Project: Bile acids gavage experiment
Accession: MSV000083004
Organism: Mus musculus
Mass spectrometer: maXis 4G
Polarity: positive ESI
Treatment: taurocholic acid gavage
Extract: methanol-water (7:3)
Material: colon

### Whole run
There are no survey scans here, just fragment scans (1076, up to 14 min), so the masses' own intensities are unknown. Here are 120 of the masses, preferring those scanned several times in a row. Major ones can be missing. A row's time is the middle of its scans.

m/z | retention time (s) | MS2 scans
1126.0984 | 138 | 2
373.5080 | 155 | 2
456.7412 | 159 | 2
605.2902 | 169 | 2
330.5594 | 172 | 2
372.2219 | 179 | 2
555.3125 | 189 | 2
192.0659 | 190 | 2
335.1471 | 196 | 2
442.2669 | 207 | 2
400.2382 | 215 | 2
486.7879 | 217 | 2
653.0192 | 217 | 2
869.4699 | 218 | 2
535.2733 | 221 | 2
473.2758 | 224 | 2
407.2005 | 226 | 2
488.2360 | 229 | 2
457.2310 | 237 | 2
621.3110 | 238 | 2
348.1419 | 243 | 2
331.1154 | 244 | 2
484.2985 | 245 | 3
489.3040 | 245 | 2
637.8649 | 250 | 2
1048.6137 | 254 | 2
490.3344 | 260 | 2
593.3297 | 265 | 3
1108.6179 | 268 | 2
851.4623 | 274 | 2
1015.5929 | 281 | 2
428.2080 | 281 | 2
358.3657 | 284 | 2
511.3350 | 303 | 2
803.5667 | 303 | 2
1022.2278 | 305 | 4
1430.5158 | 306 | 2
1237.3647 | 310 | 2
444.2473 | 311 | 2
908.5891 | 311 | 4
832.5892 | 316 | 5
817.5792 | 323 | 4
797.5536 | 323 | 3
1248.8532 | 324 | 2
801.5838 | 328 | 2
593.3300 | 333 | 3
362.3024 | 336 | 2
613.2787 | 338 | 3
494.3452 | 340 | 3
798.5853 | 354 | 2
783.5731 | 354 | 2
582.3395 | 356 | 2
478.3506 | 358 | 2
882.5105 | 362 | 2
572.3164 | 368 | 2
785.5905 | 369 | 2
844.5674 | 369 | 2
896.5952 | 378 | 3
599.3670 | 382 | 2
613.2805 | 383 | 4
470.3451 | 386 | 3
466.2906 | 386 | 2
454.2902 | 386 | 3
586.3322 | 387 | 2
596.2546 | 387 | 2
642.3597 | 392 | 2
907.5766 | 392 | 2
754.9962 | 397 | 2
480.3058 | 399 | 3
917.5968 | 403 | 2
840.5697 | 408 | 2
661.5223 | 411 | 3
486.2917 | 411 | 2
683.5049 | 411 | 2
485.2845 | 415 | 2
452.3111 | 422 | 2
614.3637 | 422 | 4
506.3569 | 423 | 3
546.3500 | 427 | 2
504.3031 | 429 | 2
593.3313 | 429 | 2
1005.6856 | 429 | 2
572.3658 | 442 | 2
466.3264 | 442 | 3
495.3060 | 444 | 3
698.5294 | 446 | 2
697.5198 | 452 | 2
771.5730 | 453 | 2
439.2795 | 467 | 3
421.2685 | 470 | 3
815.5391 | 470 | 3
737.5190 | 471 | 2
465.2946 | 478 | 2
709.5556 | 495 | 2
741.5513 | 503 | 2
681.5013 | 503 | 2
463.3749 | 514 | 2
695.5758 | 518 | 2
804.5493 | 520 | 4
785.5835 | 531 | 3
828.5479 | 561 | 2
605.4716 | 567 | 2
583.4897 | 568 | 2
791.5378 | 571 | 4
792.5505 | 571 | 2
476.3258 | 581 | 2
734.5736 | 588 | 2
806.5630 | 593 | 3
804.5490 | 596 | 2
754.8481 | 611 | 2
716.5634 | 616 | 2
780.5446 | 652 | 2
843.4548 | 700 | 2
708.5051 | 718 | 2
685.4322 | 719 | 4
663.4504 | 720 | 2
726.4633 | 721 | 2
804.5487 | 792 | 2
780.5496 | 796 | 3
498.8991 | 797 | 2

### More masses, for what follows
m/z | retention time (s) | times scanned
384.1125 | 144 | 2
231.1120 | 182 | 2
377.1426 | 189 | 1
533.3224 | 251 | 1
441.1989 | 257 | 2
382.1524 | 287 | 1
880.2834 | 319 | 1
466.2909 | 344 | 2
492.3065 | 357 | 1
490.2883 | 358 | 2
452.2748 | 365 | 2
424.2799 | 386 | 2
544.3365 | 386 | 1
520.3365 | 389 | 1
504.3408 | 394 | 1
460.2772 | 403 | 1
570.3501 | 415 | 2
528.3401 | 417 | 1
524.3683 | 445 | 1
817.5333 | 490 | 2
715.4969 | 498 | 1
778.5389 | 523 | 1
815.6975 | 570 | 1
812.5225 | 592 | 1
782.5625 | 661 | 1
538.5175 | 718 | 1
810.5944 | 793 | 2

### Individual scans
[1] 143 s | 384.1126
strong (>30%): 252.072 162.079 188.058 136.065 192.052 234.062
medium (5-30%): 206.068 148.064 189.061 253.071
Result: Neutral formula C14H17N5O8 ([M+H]+); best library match S-N6-succinyladenosine, SMILES n1cnc2c(ncn2C2OC(CO)C(O)C2O)c1NC(CC(=O)O)C(=O)O. Stereochemistry is not determined. Class: Purine nucleosides.
Fragment ions:
- m/z 206.068 C8H8N5O2+
- m/z 192.052 C7H6N5O2+
- m/z 188.058 C8H6N5O+
- m/z 162.079 C9H10N2O+•
- m/z 148.064 C8H8N2O+•

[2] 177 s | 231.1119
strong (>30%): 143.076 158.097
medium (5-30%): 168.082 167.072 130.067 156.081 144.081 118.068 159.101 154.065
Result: C13H14N2O2, seen as [M+H]+. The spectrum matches Tetrahydroharman-3-carboxylic acid, CC1NC(C(=O)O)Cc2c1[nH]c1ccccc21 (MSI level 2). Class: Harmala alkaloids.
Fragment ions:
- m/z 158.097 C11H12N+ loss of C2H3NO2
- m/z 156.081 C11H10N+ loss of C2H5NO2
- m/z 154.065 C11H8N+ loss of C2H7NO2

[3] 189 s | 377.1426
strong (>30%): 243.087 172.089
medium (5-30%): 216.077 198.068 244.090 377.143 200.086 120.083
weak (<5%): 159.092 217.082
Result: Level 3: C17H20N4O6 | [M+H]+ | Riboflavin or isomer | Cc1cc2nc3c(=O)[nH]c(=O)nc-3n(CC(O)C(O)C(O)CO)c2cc1C. (Pteridines and derivatives).
Fragment ions:
- m/z 377.143 C17H21N4O6+ (precursor)
- m/z 216.077 C11H10N3O2+
- m/z 172.089 C12H12O+•

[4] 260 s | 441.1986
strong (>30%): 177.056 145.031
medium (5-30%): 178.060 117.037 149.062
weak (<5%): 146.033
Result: [M+H]+ of C24H28N2O6, probably Diferuloyl putrescine, COc1cc(C=CC(=O)NCCCCNC(=O)C=Cc2ccc(O)c(OC)c2)ccc1O. Class: Cinnamic acids and derivatives.
Ranked candidates for C24H28N2O6 [M+H]+:
- Diferuloyl putrescine, COc1cc(C=CC(=O)NCCCCNC(=O)C=Cc2ccc(O)c(OC)c2)ccc1O 0.84
- not listed 0.16
Fragment ions:
- m/z 177.056 C10H9O3+ feruloyl acylium

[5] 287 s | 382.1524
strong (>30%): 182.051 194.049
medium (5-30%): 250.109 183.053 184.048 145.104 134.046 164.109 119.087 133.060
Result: [M+H]+ of C16H23N5O4S; best candidate, uncertain: CSc1nc(NCC=C(C)C)c2ncn(C3OC(CO)C(O)C3O)c2n1. Class: Purine nucleosides.
Ranked candidates for C16H23N5O4S [M+H]+:
- CSc1nc(NCC=C(C)C)c2ncn(C3OC(CO)C(O)C3O)c2n1 0.67
- not listed 0.33
Fragment ions:
- m/z 145.104 C8H17S+

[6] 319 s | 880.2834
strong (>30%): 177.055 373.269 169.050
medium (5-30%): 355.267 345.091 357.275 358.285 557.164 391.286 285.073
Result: [M+NH4]+ of C40H46O21; a weak lead is COc1cc(C=CC(=O)OCC2OC(COC(C)=O)(OC3OC(COC(C)=O)C(OC(C)=O)C(O)C3OC(C)=O)C(OC(=O)C=Cc3ccc(O)c(OC)c3)C2O)ccc1O or something close to it.
Ranked candidates for C40H46O21 [M+NH4]+:
- COc1cc(C=CC(=O)OCC2OC(COC(C)=O)(OC3OC(COC(C)=O)C(OC(C)=O)C(O)C3OC(C)=O)C(OC(=O)C=Cc3ccc(O)c(OC)c3)C2O)ccc1O 0.37
- COc1cc(C=CC(=O)OCC2OC(COC(C)=O)(OC3OC(COC(C)=O)C(OC(C)=O)C(OC(C)=O)C3O)C(OC(=O)C=Cc3ccc(O)c(OC)c3)C2O)ccc1O 0.06
- COc1cc(C=CC(=O)OCC2OC(COC(C)=O)(OC3OC(COC(C)=O)C(O)C(OC(C)=O)C3OC(C)=O)C(OC(=O)C=Cc3ccc(O)c(OC)c3)C2O)ccc1O 0.05
- not listed 0.52
Fragment ions:
- m/z 557.164 C28H29O12+
- m/z 391.286 C24H39O4+
- m/z 345.091 C25H13O2+
- m/z 177.055 C10H9O3+
- m/z 169.050 C8H9O4+

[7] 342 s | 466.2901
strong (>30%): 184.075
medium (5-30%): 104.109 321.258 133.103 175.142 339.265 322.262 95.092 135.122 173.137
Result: A weak lead: LPC 14:1, C22H44NO7P, [M+H]+.
Fragment ions:
- m/z 339.265 C17H40O4P+

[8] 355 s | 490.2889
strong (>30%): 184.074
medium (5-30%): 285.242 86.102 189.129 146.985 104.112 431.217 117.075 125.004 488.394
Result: A weak lead: LPC 16:3, C24H44NO7P, [M+H]+.
Fragment ions:
- m/z 285.242 C17H33O3+
- m/z 189.129 C13H17O+
- m/z 184.074 C5H15NO4P+
- m/z 146.985 C4H4O4P+

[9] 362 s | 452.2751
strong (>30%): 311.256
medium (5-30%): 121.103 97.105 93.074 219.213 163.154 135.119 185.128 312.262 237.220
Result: Fragments are those of a lysophosphatidylethanolamine. Mass fits LPE 16:1, C21H42NO7P, as [M+H]+.

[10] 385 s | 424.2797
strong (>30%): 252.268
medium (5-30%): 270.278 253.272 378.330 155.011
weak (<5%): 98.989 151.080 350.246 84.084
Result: Probably LPE O-15:1, C20H42NO6P, as [M+H]+.
Fragment ions:
- m/z 350.246 C17H37NO4P+ loss of C3H6O2
- m/z 252.268 C17H34N+
- m/z 155.011 C3H8O5P+

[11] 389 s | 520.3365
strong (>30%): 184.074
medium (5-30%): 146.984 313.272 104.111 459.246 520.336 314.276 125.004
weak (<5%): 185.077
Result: A weak lead: LPC 18:2, C26H50NO7P, [M+H]+.
Fragment ions:
- m/z 520.336 C26H51NO7P+ (precursor)
- m/z 184.074 C5H15NO4P+
- m/z 146.984 C4H4O4P+

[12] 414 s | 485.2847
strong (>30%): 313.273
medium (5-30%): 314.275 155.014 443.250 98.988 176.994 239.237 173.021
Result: Tentative: LPG 16:0 (C22H45O9P, [M+H]+). Belongs to lysophosphatidylglycerol.
Fragment ions:
- m/z 313.273 C19H37O3+
- m/z 239.237 C16H31O+
- m/z 173.021 C3H10O6P+

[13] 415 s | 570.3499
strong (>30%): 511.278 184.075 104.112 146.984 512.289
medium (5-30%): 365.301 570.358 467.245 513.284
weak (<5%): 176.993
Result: A weak lead: LPC 20:2, C28H54NO7P, [M+Na]+.
Fragment ions:
- m/z 570.358 C28H54NNaO7P+ (precursor)
- m/z 511.278 C25H45NaO7P+ loss of C3H9N
- m/z 365.301 C21H42NaO3+
- m/z 176.993 C3H7NaO5P+
- m/z 146.984 C4H4O4P+

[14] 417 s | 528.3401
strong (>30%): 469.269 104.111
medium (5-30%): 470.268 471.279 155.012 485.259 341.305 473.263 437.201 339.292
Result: A weak lead: LPC O-18:2, C26H52NO6P, [M+Na]+.
Fragment ions:
- m/z 470.268 C22H42NNaO6P+ loss of C4H10
- m/z 469.269 C23H43NaO6P+ loss of C3H9N
- m/z 341.305 C21H41O3+

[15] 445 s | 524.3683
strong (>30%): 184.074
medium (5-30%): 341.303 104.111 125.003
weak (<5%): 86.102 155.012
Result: Lipid LPC 18:0 (C26H54NO7P, [M+H]+), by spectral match. Belongs to lysophosphatidylcholine.
Fragment ions:
- m/z 184.074 C5H15NO4P+

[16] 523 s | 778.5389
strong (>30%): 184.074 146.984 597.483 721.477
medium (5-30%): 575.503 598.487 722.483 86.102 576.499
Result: Probably PC 36:6, C44H76NO8P, as [M+H]+. This scan alone may not settle the call.
Fragment ions:
- m/z 576.499 C36H66NO4+
- m/z 575.503 C37H67O4+
- m/z 184.074 C5H15NO4P+

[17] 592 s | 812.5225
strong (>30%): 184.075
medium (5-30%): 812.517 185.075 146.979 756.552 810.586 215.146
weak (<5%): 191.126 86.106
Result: A weak lead: PE 42:10, C47H74NO8P, [M+H]+. This scan alone may not settle the call.
Fragment ions:
- m/z 812.517 C47H75NO8P+ (precursor)
- m/z 184.075 C5H15NO4P+

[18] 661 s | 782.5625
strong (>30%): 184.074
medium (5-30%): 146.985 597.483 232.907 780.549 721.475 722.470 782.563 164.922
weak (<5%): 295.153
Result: Probably PC 36:4, C44H80NO8P, as [M+H]+.
Fragment ions:
- m/z 782.563 C44H81NO8P+ (precursor)
- m/z 184.074 C5H15NO4P+
- m/z 146.985 C4H4O4P+

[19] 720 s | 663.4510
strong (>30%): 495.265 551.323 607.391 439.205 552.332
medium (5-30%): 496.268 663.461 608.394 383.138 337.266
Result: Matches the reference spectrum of Tris(2,4-di-tert-butylphenyl)phosphate. Formula C42H63O4P, ion [M+H]+, structure CC(C)(C)c1ccc(OP(=O)(Oc2ccc(C(C)(C)C)cc2C(C)(C)C)Oc2ccc(C(C)(C)C)cc2C(C)(C)C)c(C(C)(C)C)c1. No standard was run, so an isomer is possible. (Organic acids and derivatives > Organic phosphoric acids and derivatives).
Fragment ions:
- m/z 663.461 C42H64O4P+ (precursor)
- m/z 607.391 C38H56O4P+ loss of C4H8
- m/z 495.265 C30H40O4P+
- m/z 439.205 C26H32O4P+

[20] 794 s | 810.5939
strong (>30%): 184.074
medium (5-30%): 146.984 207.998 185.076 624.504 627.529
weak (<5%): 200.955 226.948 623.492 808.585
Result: [M+H]+ of PC 38:4, C46H84NO8P.
Fragment ions:
- m/z 184.074 C5H15NO4P+
- m/z 146.984 C4H4O4P+

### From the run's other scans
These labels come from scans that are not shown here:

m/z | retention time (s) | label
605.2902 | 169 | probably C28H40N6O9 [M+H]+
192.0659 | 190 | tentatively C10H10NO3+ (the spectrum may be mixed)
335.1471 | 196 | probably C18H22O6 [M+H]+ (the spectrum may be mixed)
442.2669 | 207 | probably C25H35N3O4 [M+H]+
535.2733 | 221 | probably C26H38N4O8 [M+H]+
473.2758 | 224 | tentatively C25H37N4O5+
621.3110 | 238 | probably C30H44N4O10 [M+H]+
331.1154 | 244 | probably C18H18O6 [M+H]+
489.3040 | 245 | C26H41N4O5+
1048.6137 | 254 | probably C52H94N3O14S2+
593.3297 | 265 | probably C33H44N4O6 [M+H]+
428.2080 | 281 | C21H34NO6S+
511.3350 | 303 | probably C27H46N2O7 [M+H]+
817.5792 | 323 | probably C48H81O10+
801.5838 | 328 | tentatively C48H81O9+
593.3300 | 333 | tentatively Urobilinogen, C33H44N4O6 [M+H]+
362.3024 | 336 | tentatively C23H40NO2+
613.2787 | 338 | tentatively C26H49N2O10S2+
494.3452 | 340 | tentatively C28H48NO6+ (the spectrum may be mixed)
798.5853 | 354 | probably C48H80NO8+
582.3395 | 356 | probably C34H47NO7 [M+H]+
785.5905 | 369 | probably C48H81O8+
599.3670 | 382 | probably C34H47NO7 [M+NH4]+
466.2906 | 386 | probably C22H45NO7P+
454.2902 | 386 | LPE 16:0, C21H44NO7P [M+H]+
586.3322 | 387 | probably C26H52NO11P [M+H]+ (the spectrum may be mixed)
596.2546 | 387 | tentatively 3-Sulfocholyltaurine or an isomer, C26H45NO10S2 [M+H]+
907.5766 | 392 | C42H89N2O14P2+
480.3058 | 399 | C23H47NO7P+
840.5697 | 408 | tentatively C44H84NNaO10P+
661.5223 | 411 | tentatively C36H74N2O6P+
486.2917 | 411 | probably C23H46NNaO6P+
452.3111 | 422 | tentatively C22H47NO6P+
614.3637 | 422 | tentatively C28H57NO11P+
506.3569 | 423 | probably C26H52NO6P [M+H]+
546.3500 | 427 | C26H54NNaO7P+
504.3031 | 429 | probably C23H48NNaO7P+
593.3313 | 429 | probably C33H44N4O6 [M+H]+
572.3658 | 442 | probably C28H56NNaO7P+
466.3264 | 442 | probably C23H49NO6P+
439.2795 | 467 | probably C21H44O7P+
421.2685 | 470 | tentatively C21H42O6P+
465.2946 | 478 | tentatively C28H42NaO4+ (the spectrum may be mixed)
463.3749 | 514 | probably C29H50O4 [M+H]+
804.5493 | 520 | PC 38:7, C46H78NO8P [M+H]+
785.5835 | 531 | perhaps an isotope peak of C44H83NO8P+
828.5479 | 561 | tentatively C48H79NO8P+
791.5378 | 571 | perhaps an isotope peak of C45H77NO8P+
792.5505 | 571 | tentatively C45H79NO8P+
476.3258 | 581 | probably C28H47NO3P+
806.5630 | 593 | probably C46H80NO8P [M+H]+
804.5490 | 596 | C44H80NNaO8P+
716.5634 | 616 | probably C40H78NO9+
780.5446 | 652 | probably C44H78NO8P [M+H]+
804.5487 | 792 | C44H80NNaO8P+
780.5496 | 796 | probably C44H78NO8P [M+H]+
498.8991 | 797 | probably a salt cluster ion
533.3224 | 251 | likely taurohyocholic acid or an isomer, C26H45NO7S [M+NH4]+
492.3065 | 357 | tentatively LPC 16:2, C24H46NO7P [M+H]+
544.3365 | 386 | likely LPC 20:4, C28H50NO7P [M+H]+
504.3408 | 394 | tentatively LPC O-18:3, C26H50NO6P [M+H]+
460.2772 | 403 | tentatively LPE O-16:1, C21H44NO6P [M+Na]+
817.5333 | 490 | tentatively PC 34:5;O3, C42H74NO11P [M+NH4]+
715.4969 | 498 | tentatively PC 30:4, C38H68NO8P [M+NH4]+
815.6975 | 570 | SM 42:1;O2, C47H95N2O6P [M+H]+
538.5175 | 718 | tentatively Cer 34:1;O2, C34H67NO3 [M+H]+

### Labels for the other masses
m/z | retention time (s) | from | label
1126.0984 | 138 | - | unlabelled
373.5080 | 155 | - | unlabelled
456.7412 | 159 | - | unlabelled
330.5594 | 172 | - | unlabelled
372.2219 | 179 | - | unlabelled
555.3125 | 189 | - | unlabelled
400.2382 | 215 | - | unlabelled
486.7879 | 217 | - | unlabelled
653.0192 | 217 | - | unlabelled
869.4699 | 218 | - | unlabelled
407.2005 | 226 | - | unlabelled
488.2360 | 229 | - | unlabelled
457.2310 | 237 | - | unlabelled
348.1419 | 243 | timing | probably [M+NH4]+ of the molecule that gives 331.1154 (C18H18O6)
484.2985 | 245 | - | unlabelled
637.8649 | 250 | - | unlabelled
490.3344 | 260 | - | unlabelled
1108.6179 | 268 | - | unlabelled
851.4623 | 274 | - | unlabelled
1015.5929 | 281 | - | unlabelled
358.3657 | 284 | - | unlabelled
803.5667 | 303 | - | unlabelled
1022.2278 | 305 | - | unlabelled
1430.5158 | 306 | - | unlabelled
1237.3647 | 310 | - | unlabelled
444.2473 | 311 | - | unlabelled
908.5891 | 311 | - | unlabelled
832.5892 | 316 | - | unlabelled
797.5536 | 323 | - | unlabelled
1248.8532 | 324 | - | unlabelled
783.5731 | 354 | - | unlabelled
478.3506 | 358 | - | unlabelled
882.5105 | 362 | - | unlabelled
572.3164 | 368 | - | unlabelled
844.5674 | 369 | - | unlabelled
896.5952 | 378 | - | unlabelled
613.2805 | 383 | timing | probably [M+NH4]+ of the molecule that gives 596.2546 (tentatively 3-Sulfocholyltaurine or an isomer)
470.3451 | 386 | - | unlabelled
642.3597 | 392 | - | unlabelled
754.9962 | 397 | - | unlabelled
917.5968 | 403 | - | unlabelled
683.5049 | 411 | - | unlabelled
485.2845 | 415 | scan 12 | tentatively LPG 16:0 or an isomer, C22H45O9P [M+H]+
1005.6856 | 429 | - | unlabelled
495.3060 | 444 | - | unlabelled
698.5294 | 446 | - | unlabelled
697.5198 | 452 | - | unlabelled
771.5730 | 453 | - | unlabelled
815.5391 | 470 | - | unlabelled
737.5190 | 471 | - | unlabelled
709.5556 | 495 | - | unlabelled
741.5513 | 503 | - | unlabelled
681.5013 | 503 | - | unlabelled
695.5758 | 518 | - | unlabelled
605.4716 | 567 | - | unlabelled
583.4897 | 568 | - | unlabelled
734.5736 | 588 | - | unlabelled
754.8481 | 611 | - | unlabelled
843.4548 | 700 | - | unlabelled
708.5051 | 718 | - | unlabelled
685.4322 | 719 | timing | probably [M+Na]+ of the molecule that gives 663.4504 (putatively Tris(2,4-di-tert-butylphenyl)phosphate), usually a lab contaminant
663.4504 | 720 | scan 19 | putatively Tris(2,4-di-tert-butylphenyl)phosphate, C42H63O4P [M+H]+, usually a lab contaminant
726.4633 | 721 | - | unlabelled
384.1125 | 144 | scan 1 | putatively S-N6-succinyladenosine, C14H17N5O8 [M+H]+
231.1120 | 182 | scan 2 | putatively Tetrahydroharman-3-carboxylic acid, C13H14N2O2 [M+H]+
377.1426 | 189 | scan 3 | tentatively Riboflavin or an isomer, C17H20N4O6 [M+H]+
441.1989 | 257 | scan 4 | likely Diferuloyl putrescine, C24H28N2O6 [M+H]+
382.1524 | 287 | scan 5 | tentatively CSc1nc(NCC=C(C)C)c2ncn(C3OC(CO)C(O)C3O)c2n1, C16H23N5O4S [M+H]+
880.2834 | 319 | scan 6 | tentatively COc1cc(C=CC(=O)OCC2OC(COC(C)=O)(OC3OC(COC(C)=O)C(OC(C)=O)C(O)C3OC(C)=O)C(OC(=O)C=Cc3ccc(O)c(OC)c3)C2O)ccc1O or an isomer, C40H46O21 [M+NH4]+
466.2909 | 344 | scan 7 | tentatively LPC 14:1, C22H44NO7P [M+H]+
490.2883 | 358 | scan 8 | tentatively LPC 16:3, C24H44NO7P [M+H]+
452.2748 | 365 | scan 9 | LPE 16:1, C21H42NO7P [M+H]+
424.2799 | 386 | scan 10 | likely LPE O-15:1, C20H42NO6P [M+H]+
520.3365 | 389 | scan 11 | tentatively LPC 18:2, C26H50NO7P [M+H]+
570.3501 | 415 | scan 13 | tentatively LPC 20:2, C28H54NO7P [M+Na]+
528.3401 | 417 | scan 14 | tentatively LPC O-18:2, C26H52NO6P [M+Na]+
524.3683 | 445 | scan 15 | putatively LPC 18:0, C26H54NO7P [M+H]+
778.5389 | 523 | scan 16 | likely PC 36:6, C44H76NO8P [M+H]+
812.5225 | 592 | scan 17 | tentatively PE 42:10, C47H74NO8P [M+H]+
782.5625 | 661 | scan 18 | likely PC 36:4, C44H80NO8P [M+H]+
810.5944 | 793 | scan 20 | PC 38:4, C46H84NO8P [M+H]+

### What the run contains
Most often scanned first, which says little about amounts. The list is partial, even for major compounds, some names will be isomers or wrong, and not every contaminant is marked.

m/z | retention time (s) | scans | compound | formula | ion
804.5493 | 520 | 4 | PC 38:7 | C46H78NO8P | [M+H]+
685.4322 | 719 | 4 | putatively Tris(2,4-di-tert-butylphenyl)phosphate, usually a lab contaminant | C42H63O4P | probably [M+Na]+
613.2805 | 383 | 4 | tentatively 3-Sulfocholyltaurine or an isomer | C26H45NO10S2 | probably [M+NH4]+
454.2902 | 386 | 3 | LPE 16:0 | C21H44NO7P | [M+H]+
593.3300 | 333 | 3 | tentatively Urobilinogen | C33H44N4O6 | [M+H]+
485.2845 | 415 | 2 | tentatively LPG 16:0 or an isomer | C22H45O9P | [M+H]+
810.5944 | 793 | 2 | PC 38:4 | C46H84NO8P | [M+H]+
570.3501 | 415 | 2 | tentatively LPC 20:2 | C28H54NO7P | [M+Na]+
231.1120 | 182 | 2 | putatively Tetrahydroharman-3-carboxylic acid | C13H14N2O2 | [M+H]+
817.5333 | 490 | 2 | tentatively PC 34:5;O3 | C42H74NO11P | [M+NH4]+
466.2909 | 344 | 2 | tentatively LPC 14:1 | C22H44NO7P | [M+H]+
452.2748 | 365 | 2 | LPE 16:1 | C21H42NO7P | [M+H]+
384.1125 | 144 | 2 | putatively S-N6-succinyladenosine | C14H17N5O8 | [M+H]+
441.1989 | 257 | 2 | likely Diferuloyl putrescine | C24H28N2O6 | [M+H]+
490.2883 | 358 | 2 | tentatively LPC 16:3 | C24H44NO7P | [M+H]+
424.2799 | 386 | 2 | likely LPE O-15:1 | C20H42NO6P | [M+H]+
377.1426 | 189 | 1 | tentatively Riboflavin or an isomer | C17H20N4O6 | [M+H]+
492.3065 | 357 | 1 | tentatively LPC 16:2 | C24H46NO7P | [M+H]+
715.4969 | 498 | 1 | tentatively PC 30:4 | C38H68NO8P | [M+NH4]+
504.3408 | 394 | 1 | tentatively LPC O-18:3 | C26H50NO6P | [M+H]+
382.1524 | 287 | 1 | tentatively CSc1nc(NCC=C(C)C)c2ncn(C3OC(CO)C(O)C3O)c2n1 | C16H23N5O4S | [M+H]+
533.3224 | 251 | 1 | likely taurohyocholic acid or an isomer | C26H45NO7S | [M+NH4]+
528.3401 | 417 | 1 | tentatively LPC O-18:2 | C26H52NO6P | [M+Na]+
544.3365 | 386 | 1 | likely LPC 20:4 | C28H50NO7P | [M+H]+
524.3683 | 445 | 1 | putatively LPC 18:0 | C26H54NO7P | [M+H]+
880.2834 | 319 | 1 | tentatively COc1cc(C=CC(=O)OCC2OC(COC(C)=O)(OC3OC(COC(C)=O)C(OC(C)=O)C(O)C3OC(C)=O)C(OC(=O)C=Cc3ccc(O)c(OC)c3)C2O)ccc1O or an isomer | C40H46O21 | [M+NH4]+
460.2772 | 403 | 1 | tentatively LPE O-16:1 | C21H44NO6P | [M+Na]+
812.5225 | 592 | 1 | tentatively PE 42:10 | C47H74NO8P | [M+H]+
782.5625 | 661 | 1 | likely PC 36:4 | C44H80NO8P | [M+H]+
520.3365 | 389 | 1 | tentatively LPC 18:2 | C26H50NO7P | [M+H]+
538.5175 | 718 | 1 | tentatively Cer 34:1;O2 | C34H67NO3 | [M+H]+
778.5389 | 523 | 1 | likely PC 36:6 | C44H76NO8P | [M+H]+
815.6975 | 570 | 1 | SM 42:1;O2 | C47H95N2O6P | [M+H]+